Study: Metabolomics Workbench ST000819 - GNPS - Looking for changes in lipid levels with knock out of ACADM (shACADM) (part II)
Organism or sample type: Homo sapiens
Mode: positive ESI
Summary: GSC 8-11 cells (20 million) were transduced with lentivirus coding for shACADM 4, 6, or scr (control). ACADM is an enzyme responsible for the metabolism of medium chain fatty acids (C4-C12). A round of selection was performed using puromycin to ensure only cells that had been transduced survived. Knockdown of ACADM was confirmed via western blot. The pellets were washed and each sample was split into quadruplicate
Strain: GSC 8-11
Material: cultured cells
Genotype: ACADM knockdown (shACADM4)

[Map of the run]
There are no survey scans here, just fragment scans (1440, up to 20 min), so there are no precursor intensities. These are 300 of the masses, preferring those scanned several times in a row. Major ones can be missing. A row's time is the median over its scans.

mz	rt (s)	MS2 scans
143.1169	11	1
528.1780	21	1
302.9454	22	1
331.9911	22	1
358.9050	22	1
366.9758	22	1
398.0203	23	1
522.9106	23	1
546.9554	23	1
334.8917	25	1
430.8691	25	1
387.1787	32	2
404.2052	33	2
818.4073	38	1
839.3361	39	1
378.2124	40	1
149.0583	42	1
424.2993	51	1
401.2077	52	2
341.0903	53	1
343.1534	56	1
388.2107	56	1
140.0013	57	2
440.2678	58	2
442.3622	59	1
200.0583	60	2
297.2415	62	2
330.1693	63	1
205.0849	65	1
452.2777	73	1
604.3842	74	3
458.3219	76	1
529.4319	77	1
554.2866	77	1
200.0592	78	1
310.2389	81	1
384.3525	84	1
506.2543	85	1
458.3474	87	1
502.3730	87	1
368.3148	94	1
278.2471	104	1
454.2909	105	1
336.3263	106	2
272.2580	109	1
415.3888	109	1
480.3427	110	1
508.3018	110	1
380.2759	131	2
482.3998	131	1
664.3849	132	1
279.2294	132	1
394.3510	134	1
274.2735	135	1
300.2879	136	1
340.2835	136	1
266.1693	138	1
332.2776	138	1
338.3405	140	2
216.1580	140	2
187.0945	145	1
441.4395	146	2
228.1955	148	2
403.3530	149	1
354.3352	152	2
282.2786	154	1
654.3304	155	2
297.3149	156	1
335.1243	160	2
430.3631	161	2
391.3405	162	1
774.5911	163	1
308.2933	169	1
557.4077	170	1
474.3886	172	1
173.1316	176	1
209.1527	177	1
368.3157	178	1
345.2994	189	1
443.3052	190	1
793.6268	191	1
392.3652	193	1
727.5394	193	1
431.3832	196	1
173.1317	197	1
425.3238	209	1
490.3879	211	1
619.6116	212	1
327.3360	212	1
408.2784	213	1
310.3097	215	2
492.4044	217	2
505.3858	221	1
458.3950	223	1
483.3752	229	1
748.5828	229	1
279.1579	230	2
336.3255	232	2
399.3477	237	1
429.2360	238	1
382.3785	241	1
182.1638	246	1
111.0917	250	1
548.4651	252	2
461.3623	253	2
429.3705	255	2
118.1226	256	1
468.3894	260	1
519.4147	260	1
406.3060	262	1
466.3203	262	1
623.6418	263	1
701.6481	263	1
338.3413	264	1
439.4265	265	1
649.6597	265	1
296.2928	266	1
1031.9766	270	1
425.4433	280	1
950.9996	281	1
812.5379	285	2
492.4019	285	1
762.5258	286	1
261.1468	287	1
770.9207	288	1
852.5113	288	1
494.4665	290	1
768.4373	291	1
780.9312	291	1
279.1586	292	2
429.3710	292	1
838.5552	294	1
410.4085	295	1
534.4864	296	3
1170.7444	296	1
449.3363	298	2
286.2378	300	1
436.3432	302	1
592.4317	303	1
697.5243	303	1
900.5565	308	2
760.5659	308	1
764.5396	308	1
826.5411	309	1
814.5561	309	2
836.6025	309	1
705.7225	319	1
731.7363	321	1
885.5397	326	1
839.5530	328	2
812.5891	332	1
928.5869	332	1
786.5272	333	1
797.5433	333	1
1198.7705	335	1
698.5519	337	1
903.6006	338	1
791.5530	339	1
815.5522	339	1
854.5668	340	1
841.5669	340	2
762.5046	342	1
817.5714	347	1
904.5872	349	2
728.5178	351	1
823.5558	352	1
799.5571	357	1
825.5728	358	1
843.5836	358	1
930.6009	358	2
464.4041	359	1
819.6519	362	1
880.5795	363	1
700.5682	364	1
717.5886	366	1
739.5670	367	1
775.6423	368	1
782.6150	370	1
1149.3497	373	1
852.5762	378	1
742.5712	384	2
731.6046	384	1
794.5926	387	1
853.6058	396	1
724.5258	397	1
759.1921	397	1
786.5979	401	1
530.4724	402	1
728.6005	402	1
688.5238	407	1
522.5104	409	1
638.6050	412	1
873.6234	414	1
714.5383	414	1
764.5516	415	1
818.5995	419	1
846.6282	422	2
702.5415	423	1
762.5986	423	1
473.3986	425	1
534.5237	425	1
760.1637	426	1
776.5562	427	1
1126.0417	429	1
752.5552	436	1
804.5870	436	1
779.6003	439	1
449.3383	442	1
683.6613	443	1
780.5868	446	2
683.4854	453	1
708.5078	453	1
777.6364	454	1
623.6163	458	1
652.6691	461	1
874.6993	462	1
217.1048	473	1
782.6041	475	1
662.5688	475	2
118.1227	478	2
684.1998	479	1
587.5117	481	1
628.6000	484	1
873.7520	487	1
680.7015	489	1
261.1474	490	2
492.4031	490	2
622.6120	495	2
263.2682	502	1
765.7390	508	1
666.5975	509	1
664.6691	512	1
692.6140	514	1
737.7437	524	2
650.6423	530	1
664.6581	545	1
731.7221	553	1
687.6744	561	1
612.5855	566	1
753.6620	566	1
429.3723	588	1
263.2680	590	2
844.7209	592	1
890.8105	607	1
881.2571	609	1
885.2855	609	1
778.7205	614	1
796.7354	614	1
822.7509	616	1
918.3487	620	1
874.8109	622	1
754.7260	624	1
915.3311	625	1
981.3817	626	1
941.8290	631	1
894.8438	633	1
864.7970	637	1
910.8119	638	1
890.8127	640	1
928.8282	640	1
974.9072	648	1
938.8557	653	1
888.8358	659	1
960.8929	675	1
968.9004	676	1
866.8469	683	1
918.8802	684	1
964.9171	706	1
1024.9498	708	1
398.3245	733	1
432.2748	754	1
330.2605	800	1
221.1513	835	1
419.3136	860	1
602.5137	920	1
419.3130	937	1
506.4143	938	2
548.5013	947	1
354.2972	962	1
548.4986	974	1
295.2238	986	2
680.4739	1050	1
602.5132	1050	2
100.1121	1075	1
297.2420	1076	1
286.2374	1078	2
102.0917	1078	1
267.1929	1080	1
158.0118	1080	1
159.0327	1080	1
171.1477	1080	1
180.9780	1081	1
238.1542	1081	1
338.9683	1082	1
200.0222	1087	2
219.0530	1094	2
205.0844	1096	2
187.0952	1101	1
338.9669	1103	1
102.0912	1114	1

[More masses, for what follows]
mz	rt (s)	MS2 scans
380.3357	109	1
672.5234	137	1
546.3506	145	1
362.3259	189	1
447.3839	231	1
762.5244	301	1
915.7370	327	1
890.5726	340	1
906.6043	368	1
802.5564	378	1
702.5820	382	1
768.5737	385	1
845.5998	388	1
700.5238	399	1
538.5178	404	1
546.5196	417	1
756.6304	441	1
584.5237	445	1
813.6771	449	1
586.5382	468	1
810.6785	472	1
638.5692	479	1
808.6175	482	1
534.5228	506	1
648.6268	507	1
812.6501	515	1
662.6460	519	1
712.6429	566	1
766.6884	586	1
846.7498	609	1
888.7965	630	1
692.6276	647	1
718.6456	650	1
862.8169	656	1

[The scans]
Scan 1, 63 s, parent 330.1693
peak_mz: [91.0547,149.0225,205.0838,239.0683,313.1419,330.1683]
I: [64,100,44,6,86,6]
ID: Benzyl butyl phthalate, CCCCOC(=O)c1ccccc1C(=O)OCc1ccccc1 or a close isomer (C19H20O4, [M+NH4]+). Estimated probability 0.99. Likely class: Benzene and substituted derivatives.
Peak assignments: 91.0547 C7H7+; 149.0225 C8H5O3+; 313.1419 C19H21O4+; 330.1683 C19H24NO4+ (precursor)

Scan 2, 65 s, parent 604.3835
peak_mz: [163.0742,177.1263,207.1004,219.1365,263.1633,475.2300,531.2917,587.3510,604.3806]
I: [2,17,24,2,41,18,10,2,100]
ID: [M+NH4]+ of C34H50O8, probably Cc1cc(CCC(=O)OCCOCCOCCOC(=O)CCc2cc(C)c(O)c(C(C)(C)C)c2)cc(C(C)(C)C)c1O. Estimated probability 0.81. Likely class: Benzene and substituted derivatives.
Peak assignments: 163.0742 C10H11O2+; 177.1263 C12H17O+ (piece *Cc1cc(C)c(O)c(C(C)(C)C)c1); 207.1004 C12H15O3+; 219.1365 C14H19O2+ (piece *C(=O)CCc1cc(C)c(O)c(C(C)(C)C)c1); 263.1633 C16H23O3+ (piece *CCOC(=O)CCc1cc(C)c(O)c(C(C)(C)C)c1); 475.2300 C26H35O8+; 531.2917 C30H43O8+; 604.3806 C34H54NO8+ (precursor)
Ranked candidates for C34H50O8 [M+NH4]+: 0.81 Cc1cc(CCC(=O)OCCOCCOCCOC(=O)CCc2cc(C)c(O)c(C(C)(C)C)c2)cc(C(C)(C)C)c1O; 0.05 Cc1cc(O)c(C(C)(C)C)cc1CCC(=O)OCCOCCOCCOC(=O)CCc1cc(C(C)(C)C)c(O)cc1C; 0.14 other

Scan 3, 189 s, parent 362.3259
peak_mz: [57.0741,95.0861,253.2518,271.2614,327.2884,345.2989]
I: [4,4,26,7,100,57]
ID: Likely the lipid MG 17:0 (C20H40O4, [M+NH4]+). Estimated probability 0.83.
Peak assignments: 95.0861 C7H11+; 253.2518 C17H33O+; 271.2614 C17H35O2+; 327.2884 C20H39O3+; 345.2989 C20H41O4+

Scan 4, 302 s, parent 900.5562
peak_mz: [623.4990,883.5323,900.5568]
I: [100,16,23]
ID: Level 3: PI 38:6 | C47H79O13P | [M+NH4]+.
Peak assignments: 883.5323 C47H80O13P+; 900.5568 C47H83NO13P+ (precursor)

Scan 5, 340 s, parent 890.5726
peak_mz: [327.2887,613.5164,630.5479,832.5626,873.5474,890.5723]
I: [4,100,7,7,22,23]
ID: Fragments are those of a phosphatidylinositol. Mass fits PI 37:4, C46H81O13P, as [M+NH4]+.
Peak assignments: 327.2887 C20H39O3+; 613.5164 C40H69O4+; 873.5474 C46H82O13P+; 890.5723 C46H85NO13P+ (precursor)

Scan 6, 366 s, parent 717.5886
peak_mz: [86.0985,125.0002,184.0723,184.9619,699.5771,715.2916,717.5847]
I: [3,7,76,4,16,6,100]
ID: Level 3: SM 35:1;O2 | C40H81N2O6P | [M+H]+.
Peak assignments: 125.0002 C2H6O4P+; 184.0723 C5H15NO4P+; 699.5771 C40H80N2O5P+; 717.5847 C40H82N2O6P+ (precursor)

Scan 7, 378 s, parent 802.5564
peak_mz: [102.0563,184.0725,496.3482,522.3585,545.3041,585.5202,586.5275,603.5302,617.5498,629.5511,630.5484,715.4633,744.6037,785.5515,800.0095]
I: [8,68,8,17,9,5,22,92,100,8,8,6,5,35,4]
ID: phosphatidylserine; PS 37:2; C43H80NO10P; [M+H]+. Only the total of carbons and double bonds is known.
Peak assignments: 585.5202 C39H69O3+; 586.5275 C35H73NO3P+; 603.5302 C39H71O4+; 617.5498 C40H73O4+; 629.5511 C41H73O4+; 785.5515 C43H80NO9P+•

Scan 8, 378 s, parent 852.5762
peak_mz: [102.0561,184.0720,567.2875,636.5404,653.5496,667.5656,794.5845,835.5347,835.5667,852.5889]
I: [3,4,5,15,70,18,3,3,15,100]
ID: A weak lead: PS 41:5, C47H82NO10P, [M+H]+. Estimated probability 0.58.
Peak assignments: 184.0720 C5H15NO4P+; 835.5667 C47H82NO9P+•

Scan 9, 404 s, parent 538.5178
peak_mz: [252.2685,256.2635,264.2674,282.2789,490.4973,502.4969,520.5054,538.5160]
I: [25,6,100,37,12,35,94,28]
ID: The fragments point to ceramide: Cer 18:1;O2/16:0, C34H67NO3, [M+H]+.
Peak assignments: 252.2685 C17H34N+; 256.2635 C16H34NO+; 264.2674 C18H34N+; 282.2789 C18H36NO+; 490.4973 C33H64NO+; 502.4969 C34H64NO+; 520.5054 C34H66NO2+; 538.5160 C34H68NO3+ (precursor)

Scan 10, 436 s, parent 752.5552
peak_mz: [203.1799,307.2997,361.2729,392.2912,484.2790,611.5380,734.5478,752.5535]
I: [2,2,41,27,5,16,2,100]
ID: [M+H]+ of PE O-38:5, C43H78NO7P. Estimated probability 0.99.
Peak assignments: 203.1799 C15H23+; 307.2997 C21H39O+; 361.2729 C23H37O3+; 392.2912 C20H43NO4P+; 484.2790 C25H43NO6P+; 611.5380 C41H71O3+; 734.5478 C43H77NO6P+; 752.5535 C43H79NO7P+ (precursor)

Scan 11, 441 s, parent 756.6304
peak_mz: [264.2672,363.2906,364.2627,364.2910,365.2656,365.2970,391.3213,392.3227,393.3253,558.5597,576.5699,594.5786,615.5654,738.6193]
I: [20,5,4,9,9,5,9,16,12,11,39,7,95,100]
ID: [M+H]+ of HexCer 38:1;O2, C44H85NO8. Estimated probability 0.97.
Peak assignments: 264.2672 C18H34N+; 363.2906 C23H39O3+; 364.2627 C25H34NO+; 391.3213 C25H43O3+; 393.3253 C24H43NO3+•; 558.5597 C38H72NO+; 576.5699 C38H74NO2+; 594.5786 C38H76NO3+; 738.6193 C44H84NO7+

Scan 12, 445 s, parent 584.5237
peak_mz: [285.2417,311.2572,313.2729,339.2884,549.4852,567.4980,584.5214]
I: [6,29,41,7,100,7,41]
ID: Fragments are those of a diacylglycerol. Mass fits DG 16:0_16:1, C35H66O5, as [M+NH4]+.
Peak assignments: 285.2417 C17H33O3+; 311.2572 C19H35O3+; 313.2729 C19H37O3+; 339.2884 C21H39O3+; 549.4852 C35H65O4+; 567.4980 C35H67O5+; 584.5214 C35H70NO5+ (precursor)

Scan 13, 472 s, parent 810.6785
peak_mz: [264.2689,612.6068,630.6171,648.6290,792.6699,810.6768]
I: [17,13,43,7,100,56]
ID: A weak lead: HexCer 42:2;O2, C48H91NO8, [M+H]+. Estimated probability 0.55.
Peak assignments: 264.2689 C18H34N+; 612.6068 C42H78NO+; 630.6171 C42H80NO2+; 648.6290 C42H82NO3+; 792.6699 C48H90NO7+; 810.6768 C48H92NO8+ (precursor)

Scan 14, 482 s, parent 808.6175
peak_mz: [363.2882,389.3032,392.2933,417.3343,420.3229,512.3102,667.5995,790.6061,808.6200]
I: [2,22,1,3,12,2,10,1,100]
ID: A weak lead: PE O-42:5, C47H86NO7P, [M+H]+. Estimated probability 0.57.
Peak assignments: 363.2882 C23H39O3+; 389.3032 C25H41O3+; 417.3343 C27H45O3+; 512.3102 C27H47NO6P+; 667.5995 C45H79O3+; 790.6061 C47H85NO6P+; 808.6200 C47H87NO7P+ (precursor)

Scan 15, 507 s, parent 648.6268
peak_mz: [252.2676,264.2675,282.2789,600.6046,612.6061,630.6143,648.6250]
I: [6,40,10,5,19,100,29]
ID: Level 3: Cer 18:1;O2/24:1 | C42H81NO3 | [M+H]+. Double-bond positions are not determined.
Peak assignments: 252.2676 C17H34N+; 264.2675 C18H34N+; 282.2789 C18H36NO+; 600.6046 C41H78NO+; 612.6061 C42H78NO+; 630.6143 C42H80NO2+; 648.6250 C42H82NO3+ (precursor)

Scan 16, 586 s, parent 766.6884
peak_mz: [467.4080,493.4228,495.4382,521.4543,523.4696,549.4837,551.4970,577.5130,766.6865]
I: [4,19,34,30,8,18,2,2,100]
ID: Level 3: TG 44:1 | C47H88O6 | [M+NH4]+.
Peak assignments: 467.4080 C29H55O4+; 493.4228 C31H57O4+; 495.4382 C31H59O4+; 521.4543 C33H61O4+; 523.4696 C33H63O4+; 549.4837 C35H65O4+; 766.6865 C47H92NO6+ (precursor)

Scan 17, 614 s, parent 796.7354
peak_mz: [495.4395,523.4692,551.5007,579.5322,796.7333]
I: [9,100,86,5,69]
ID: triacylglycerol; TG 46:0; C49H94O6; [M+NH4]+.
Peak assignments: 495.4395 C31H59O4+; 523.4692 C33H63O4+; 551.5007 C35H67O4+; 579.5322 C37H71O4+; 796.7333 C49H98NO6+ (precursor)

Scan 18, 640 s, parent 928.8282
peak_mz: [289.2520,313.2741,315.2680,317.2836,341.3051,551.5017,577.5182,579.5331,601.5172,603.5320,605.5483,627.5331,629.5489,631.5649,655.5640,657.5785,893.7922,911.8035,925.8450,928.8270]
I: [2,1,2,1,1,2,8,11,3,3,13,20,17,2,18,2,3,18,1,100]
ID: triacylglycerol; TG 56:4; C59H106O6; [M+NH4]+.
Peak assignments: 289.2520 C20H33O+; 313.2741 C19H37O3+; 315.2680 C22H35O+; 317.2836 C22H37O+; 341.3051 C21H41O3+; 551.5017 C35H67O4+; 577.5182 C37H69O4+; 579.5331 C37H71O4+; 601.5172 C39H69O4+; 603.5320 C39H71O4+; 605.5483 C39H73O4+; 627.5331 C41H71O4+; 629.5489 C41H73O4+; 631.5649 C41H75O4+; 655.5640 C43H75O4+; 657.5785 C43H77O4+; 893.7922 C59H105O5+; 911.8035 C59H107O6+; 928.8270 C59H110NO6+ (precursor)

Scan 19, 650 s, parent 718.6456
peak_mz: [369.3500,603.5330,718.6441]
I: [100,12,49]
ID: Fragments are those of a cholesteryl ester. Mass fits CE 22:4, C49H80O2, as [M+NH4]+. The chain is known only by its carbons and double bonds.
Peak assignments: 369.3500 C27H45+; 603.5330 C42H69NO+•; 718.6441 C49H84NO2+ (precursor)

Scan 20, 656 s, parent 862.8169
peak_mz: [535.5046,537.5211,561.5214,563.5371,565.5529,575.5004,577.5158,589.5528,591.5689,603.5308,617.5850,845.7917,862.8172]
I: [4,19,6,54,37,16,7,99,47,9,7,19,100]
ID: Level 3: C55H104O5 | [M+NH4]+ | TG O-52:2 or isomer. Sum composition; the individual chains are not resolved. Class: ether triacylglycerol.
Peak assignments: 563.5371 C37H71O3+; 577.5158 C37H69O4+; 589.5528 C39H73O3+; 591.5689 C39H75O3+; 862.8172 C55H108NO5+ (precursor)

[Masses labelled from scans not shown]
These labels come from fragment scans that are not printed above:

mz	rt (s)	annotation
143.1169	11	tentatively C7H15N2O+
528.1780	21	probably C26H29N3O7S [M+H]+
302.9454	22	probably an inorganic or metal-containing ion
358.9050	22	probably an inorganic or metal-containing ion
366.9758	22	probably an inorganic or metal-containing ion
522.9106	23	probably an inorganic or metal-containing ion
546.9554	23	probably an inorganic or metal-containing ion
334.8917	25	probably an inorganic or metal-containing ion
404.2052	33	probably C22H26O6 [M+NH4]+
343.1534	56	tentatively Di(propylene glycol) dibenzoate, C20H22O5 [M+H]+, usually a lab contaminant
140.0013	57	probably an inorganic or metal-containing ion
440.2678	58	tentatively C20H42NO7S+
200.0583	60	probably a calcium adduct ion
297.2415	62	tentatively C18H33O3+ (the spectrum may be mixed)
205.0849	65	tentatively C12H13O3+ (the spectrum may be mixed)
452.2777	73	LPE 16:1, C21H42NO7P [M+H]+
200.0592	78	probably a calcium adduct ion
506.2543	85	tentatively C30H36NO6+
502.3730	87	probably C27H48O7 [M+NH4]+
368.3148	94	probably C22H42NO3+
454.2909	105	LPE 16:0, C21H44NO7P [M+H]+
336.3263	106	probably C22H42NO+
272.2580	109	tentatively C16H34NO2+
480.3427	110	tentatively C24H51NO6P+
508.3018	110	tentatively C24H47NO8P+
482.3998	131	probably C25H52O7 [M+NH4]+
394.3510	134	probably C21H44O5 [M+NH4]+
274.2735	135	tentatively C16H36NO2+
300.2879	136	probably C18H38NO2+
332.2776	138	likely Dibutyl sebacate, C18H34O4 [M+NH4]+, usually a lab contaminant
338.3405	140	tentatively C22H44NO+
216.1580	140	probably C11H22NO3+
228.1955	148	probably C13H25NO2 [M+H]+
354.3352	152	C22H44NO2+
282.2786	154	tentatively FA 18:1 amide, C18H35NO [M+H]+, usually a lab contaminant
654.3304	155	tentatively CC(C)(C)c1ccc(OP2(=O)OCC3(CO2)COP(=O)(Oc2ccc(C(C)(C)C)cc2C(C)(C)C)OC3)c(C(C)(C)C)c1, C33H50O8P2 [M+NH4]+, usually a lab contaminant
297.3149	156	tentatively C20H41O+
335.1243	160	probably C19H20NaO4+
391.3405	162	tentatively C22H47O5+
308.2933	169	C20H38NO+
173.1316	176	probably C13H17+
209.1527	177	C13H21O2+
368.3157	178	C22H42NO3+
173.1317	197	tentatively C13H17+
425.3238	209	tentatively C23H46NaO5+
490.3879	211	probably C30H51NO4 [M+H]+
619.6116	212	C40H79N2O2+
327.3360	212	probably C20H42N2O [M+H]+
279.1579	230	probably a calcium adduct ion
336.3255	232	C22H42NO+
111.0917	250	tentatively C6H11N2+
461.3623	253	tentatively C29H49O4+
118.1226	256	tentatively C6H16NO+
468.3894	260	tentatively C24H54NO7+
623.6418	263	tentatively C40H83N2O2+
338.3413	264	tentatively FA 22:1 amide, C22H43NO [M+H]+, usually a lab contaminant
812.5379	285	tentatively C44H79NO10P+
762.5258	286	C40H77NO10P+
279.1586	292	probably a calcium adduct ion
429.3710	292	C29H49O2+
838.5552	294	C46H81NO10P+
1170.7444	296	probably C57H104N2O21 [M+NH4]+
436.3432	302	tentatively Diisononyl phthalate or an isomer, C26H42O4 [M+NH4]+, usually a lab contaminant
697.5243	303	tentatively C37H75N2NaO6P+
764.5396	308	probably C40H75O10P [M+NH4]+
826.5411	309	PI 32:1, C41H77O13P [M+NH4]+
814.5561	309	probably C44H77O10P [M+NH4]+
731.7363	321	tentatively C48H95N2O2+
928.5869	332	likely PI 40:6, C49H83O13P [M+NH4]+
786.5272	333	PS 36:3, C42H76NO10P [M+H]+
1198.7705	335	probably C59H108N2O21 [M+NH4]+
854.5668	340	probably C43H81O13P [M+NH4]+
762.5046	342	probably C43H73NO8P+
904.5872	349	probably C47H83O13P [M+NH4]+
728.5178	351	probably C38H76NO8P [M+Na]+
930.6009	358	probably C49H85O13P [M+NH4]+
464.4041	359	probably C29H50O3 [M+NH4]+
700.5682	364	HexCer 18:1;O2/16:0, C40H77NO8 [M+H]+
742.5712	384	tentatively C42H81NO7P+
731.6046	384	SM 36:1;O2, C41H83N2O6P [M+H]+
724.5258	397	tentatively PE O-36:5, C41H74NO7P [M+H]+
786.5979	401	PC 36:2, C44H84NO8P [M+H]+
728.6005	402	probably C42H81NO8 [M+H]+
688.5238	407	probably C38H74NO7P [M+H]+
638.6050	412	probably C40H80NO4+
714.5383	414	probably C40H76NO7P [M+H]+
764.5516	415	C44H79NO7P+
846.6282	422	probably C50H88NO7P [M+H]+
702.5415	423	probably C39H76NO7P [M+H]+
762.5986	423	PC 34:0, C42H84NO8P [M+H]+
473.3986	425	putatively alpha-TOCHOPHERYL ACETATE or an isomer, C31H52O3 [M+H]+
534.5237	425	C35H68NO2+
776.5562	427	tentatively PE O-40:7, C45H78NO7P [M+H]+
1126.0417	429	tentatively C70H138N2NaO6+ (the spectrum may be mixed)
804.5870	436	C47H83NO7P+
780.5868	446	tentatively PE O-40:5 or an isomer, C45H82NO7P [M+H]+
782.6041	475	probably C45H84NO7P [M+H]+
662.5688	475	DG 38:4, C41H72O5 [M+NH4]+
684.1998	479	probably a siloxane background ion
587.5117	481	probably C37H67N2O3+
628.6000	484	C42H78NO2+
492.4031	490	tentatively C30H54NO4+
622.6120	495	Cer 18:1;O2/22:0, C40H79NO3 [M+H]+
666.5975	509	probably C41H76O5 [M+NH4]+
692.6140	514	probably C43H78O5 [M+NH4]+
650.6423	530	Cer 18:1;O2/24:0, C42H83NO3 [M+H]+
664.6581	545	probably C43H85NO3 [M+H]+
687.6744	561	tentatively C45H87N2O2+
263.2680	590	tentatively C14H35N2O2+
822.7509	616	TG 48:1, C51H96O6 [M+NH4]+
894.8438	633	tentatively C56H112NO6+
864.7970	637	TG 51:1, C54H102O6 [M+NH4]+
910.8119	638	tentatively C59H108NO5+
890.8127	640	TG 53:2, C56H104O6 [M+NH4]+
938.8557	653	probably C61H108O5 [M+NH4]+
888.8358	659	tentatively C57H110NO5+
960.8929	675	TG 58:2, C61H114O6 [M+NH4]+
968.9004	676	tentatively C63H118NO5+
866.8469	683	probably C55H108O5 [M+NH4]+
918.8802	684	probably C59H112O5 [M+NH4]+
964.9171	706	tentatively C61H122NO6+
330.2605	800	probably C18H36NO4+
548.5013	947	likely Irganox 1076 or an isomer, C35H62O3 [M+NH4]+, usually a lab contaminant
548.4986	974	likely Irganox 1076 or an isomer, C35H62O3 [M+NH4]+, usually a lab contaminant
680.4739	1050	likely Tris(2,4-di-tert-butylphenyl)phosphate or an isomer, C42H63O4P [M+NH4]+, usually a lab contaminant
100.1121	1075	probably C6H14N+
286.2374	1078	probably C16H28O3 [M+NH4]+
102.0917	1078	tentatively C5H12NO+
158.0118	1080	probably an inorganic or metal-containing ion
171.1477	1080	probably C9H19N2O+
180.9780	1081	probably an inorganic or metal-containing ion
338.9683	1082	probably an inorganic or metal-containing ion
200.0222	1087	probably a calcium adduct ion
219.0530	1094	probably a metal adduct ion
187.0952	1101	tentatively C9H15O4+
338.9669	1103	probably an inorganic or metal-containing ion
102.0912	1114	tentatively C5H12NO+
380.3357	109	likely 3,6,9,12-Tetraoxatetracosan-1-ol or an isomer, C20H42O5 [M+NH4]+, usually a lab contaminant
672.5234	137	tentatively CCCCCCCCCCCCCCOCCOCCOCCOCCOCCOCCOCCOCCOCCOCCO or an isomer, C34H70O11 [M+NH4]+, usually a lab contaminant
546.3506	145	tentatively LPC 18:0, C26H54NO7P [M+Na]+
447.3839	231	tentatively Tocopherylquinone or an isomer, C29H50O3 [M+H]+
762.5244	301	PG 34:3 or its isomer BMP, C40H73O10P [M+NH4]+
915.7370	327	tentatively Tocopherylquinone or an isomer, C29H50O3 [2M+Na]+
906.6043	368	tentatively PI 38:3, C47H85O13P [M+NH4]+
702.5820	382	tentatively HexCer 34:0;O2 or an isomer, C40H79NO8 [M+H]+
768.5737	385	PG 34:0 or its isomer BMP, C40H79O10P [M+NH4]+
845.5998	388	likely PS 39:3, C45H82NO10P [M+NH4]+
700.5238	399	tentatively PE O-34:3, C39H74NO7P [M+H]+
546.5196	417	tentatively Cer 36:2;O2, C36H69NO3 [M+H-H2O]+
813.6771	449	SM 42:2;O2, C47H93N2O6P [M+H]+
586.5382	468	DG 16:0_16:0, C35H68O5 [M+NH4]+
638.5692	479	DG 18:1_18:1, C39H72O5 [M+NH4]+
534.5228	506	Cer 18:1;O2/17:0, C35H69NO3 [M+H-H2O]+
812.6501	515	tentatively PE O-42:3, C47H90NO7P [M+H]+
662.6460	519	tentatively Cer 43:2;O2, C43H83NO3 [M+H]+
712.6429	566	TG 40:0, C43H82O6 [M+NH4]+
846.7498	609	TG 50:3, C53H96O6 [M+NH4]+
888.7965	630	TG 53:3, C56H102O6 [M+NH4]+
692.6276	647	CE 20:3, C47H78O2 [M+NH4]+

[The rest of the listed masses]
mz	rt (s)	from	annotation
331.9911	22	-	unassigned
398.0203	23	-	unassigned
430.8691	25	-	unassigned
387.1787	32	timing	probably [M+H]+ of the molecule that gives 404.2052 (C22H26O6)
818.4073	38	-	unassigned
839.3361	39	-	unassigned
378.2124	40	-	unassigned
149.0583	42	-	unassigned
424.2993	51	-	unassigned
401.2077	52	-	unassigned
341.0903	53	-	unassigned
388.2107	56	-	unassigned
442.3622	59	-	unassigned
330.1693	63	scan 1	Benzyl butyl phthalate or an isomer, C19H20O4 [M+NH4]+, usually a lab contaminant
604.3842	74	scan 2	likely Cc1cc(CCC(=O)OCCOCCOCCOC(=O)CCc2cc(C)c(O)c(C(C)(C)C)c2)cc(C(C)(C)C)c1O, C34H50O8 [M+NH4]+, usually a lab contaminant
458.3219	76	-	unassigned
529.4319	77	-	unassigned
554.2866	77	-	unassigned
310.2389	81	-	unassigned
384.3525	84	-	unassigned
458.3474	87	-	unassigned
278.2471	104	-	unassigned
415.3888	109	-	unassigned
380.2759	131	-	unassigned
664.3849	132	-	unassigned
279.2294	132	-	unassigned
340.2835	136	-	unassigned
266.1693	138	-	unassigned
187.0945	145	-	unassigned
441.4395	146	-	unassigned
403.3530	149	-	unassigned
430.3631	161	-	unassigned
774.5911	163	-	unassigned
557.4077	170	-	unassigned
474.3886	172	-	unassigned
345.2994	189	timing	probably [M+H]+ of the molecule that gives 362.3259 (likely MG 17:0)
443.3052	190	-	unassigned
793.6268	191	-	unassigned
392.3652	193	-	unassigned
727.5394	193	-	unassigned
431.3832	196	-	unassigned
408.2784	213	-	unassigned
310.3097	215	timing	probably [M+H-NH3]+ of the molecule that gives 327.3360 (C20H42N2O)
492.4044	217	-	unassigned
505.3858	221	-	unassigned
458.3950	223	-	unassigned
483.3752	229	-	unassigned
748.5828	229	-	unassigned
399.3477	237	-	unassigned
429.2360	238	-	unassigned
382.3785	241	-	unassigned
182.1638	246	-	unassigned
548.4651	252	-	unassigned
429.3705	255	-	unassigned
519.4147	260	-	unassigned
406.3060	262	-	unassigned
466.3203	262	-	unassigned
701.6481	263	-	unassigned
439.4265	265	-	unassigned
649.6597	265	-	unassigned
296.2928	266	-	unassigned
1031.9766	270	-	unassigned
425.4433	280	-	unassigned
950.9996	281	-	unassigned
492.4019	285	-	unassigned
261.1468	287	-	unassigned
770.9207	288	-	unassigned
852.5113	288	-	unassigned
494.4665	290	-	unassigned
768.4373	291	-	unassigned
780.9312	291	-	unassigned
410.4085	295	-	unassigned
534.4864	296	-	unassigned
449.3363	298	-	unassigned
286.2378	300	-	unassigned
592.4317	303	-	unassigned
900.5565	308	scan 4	PI 38:6, C47H79O13P [M+NH4]+
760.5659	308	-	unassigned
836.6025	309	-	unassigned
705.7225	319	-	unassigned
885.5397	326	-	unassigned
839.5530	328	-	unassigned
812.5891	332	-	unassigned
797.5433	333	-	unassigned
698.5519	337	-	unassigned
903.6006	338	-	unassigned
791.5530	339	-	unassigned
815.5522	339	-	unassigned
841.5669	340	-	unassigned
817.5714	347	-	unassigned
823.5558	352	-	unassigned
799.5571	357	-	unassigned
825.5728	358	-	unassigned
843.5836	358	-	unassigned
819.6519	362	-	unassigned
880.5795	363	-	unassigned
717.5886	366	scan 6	SM 35:1;O2, C40H81N2O6P [M+H]+
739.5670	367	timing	probably [M+Na]+ of the molecule that gives 717.5886 (SM 35:1;O2)
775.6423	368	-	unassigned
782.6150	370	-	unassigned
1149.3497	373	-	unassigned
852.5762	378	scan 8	tentatively PS 41:5, C47H82NO10P [M+H]+
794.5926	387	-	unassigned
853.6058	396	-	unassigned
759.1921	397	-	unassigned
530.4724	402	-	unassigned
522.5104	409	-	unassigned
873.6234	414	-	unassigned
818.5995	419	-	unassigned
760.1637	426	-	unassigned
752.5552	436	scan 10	PE O-38:5, C43H78NO7P [M+H]+
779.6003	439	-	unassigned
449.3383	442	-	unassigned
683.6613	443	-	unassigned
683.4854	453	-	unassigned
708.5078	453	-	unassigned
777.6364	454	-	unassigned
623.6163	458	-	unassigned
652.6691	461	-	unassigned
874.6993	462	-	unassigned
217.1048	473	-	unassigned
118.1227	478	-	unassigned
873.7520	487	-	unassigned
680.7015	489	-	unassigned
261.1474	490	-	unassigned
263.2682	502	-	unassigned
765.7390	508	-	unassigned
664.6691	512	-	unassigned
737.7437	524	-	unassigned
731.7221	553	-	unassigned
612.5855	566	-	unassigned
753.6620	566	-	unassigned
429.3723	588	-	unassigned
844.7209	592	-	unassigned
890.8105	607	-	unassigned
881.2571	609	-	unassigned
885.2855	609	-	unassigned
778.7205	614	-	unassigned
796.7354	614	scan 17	TG 46:0, C49H94O6 [M+NH4]+
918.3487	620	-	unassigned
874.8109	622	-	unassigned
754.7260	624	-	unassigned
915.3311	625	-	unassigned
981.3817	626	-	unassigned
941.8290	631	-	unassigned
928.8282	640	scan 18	TG 56:4, C59H106O6 [M+NH4]+
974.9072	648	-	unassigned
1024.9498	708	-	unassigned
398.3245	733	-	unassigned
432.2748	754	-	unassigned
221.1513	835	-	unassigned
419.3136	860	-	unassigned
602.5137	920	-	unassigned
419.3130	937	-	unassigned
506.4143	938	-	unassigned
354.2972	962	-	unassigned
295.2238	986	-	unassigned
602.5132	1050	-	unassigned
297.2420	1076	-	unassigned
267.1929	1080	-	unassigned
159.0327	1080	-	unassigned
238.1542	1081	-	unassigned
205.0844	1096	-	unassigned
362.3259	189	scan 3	likely MG 17:0, C20H40O4 [M+NH4]+
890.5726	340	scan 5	PI 37:4, C46H81O13P [M+NH4]+
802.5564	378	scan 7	PS 37:2, C43H80NO10P [M+H]+
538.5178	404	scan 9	Cer 18:1;O2/16:0, C34H67NO3 [M+H]+
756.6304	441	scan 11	HexCer 38:1;O2, C44H85NO8 [M+H]+
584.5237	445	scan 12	DG 16:0_16:1, C35H66O5 [M+NH4]+
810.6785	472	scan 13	tentatively HexCer 42:2;O2, C48H91NO8 [M+H]+
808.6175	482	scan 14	tentatively PE O-42:5, C47H86NO7P [M+H]+
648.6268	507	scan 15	Cer 18:1;O2/24:1, C42H81NO3 [M+H]+
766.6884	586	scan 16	TG 44:1, C47H88O6 [M+NH4]+
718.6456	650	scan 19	CE 22:4, C49H80O2 [M+NH4]+
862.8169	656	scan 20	tentatively TG O-52:2 or an isomer, C55H104O5 [M+NH4]+

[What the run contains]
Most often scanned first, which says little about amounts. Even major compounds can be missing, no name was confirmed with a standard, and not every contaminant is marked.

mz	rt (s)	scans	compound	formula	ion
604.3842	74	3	likely Cc1cc(CCC(=O)OCCOCCOCCOC(=O)CCc2cc(C)c(O)c(C(C)(C)C)c2)cc(C(C)(C)C)c1O, usually a lab contaminant	C34H50O8	[M+NH4]+
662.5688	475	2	DG 38:4	C41H72O5	[M+NH4]+
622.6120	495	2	Cer 18:1;O2/22:0	C40H79NO3	[M+H]+
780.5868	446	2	tentatively PE O-40:5 or an isomer	C45H82NO7P	[M+H]+
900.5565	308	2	PI 38:6	C47H79O13P	[M+NH4]+
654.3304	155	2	tentatively CC(C)(C)c1ccc(OP2(=O)OCC3(CO2)COP(=O)(Oc2ccc(C(C)(C)C)cc2C(C)(C)C)OC3)c(C(C)(C)C)c1, usually a lab contaminant	C33H50O8P2	[M+NH4]+
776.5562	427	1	tentatively PE O-40:7	C45H78NO7P	[M+H]+
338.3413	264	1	tentatively FA 22:1 amide, usually a lab contaminant	C22H43NO	[M+H]+
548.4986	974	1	likely Irganox 1076 or an isomer, usually a lab contaminant	C35H62O3	[M+NH4]+
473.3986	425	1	putatively alpha-TOCHOPHERYL ACETATE or an isomer	C31H52O3	[M+H]+
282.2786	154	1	tentatively FA 18:1 amide, usually a lab contaminant	C18H35NO	[M+H]+
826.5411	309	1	PI 32:1	C41H77O13P	[M+NH4]+
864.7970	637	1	TG 51:1	C54H102O6	[M+NH4]+
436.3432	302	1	tentatively Diisononyl phthalate or an isomer, usually a lab contaminant	C26H42O4	[M+NH4]+
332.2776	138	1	likely Dibutyl sebacate, usually a lab contaminant	C18H34O4	[M+NH4]+
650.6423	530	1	Cer 18:1;O2/24:0	C42H83NO3	[M+H]+
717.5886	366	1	SM 35:1;O2	C40H81N2O6P	[M+H]+
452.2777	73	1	LPE 16:1	C21H42NO7P	[M+H]+
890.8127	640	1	TG 53:2	C56H104O6	[M+NH4]+
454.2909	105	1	LPE 16:0	C21H44NO7P	[M+H]+
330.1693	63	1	Benzyl butyl phthalate or an isomer, usually a lab contaminant	C19H20O4	[M+NH4]+
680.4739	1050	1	likely Tris(2,4-di-tert-butylphenyl)phosphate or an isomer, usually a lab contaminant	C42H63O4P	[M+NH4]+
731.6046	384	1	SM 36:1;O2	C41H83N2O6P	[M+H]+
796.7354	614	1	TG 46:0	C49H94O6	[M+NH4]+
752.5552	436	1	PE O-38:5	C43H78NO7P	[M+H]+
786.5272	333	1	PS 36:3	C42H76NO10P	[M+H]+
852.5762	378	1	tentatively PS 41:5	C47H82NO10P	[M+H]+
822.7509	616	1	TG 48:1	C51H96O6	[M+NH4]+
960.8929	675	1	TG 58:2	C61H114O6	[M+NH4]+
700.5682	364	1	HexCer 18:1;O2/16:0	C40H77NO8	[M+H]+
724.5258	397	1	tentatively PE O-36:5	C41H74NO7P	[M+H]+
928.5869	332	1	likely PI 40:6	C49H83O13P	[M+NH4]+
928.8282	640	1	TG 56:4	C59H106O6	[M+NH4]+
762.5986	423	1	PC 34:0	C42H84NO8P	[M+H]+
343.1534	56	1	tentatively Di(propylene glycol) dibenzoate, usually a lab contaminant	C20H22O5	[M+H]+
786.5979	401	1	PC 36:2	C44H84NO8P	[M+H]+
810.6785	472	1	tentatively HexCer 42:2;O2	C48H91NO8	[M+H]+
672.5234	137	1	tentatively CCCCCCCCCCCCCCOCCOCCOCCOCCOCCOCCOCCOCCOCCOCCO or an isomer, usually a lab contaminant	C34H70O11	[M+NH4]+
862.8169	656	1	tentatively TG O-52:2 or an isomer	C55H104O5	[M+NH4]+
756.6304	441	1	HexCer 38:1;O2	C44H85NO8	[M+H]+
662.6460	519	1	tentatively Cer 43:2;O2	C43H83NO3	[M+H]+
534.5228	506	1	Cer 18:1;O2/17:0	C35H69NO3	[M+H-H2O]+
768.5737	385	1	PG 34:0 or its isomer BMP	C40H79O10P	[M+NH4]+
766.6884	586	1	TG 44:1	C47H88O6	[M+NH4]+
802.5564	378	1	PS 37:2	C43H80NO10P	[M+H]+
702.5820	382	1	tentatively HexCer 34:0;O2 or an isomer	C40H79NO8	[M+H]+
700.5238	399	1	tentatively PE O-34:3	C39H74NO7P	[M+H]+
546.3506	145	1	tentatively LPC 18:0	C26H54NO7P	[M+Na]+
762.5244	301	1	PG 34:3 or its isomer BMP	C40H73O10P	[M+NH4]+
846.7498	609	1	TG 50:3	C53H96O6	[M+NH4]+
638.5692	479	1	DG 18:1_18:1	C39H72O5	[M+NH4]+
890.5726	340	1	PI 37:4	C46H81O13P	[M+NH4]+
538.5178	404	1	Cer 18:1;O2/16:0	C34H67NO3	[M+H]+
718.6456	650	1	CE 22:4	C49H80O2	[M+NH4]+
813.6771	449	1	SM 42:2;O2	C47H93N2O6P	[M+H]+
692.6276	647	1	CE 20:3	C47H78O2	[M+NH4]+
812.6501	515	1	tentatively PE O-42:3	C47H90NO7P	[M+H]+
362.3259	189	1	likely MG 17:0	C20H40O4	[M+NH4]+
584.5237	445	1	DG 16:0_16:1	C35H66O5	[M+NH4]+
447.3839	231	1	tentatively Tocopherylquinone or an isomer	C29H50O3	[M+H]+
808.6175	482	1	tentatively PE O-42:5	C47H86NO7P	[M+H]+
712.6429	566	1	TG 40:0	C43H82O6	[M+NH4]+
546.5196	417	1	tentatively Cer 36:2;O2	C36H69NO3	[M+H-H2O]+
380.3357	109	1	likely 3,6,9,12-Tetraoxatetracosan-1-ol or an isomer, usually a lab contaminant	C20H42O5	[M+NH4]+
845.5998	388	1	likely PS 39:3	C45H82NO10P	[M+NH4]+
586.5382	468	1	DG 16:0_16:0	C35H68O5	[M+NH4]+
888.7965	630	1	TG 53:3	C56H102O6	[M+NH4]+
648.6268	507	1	Cer 18:1;O2/24:1	C42H81NO3	[M+H]+
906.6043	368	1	tentatively PI 38:3	C47H85O13P	[M+NH4]+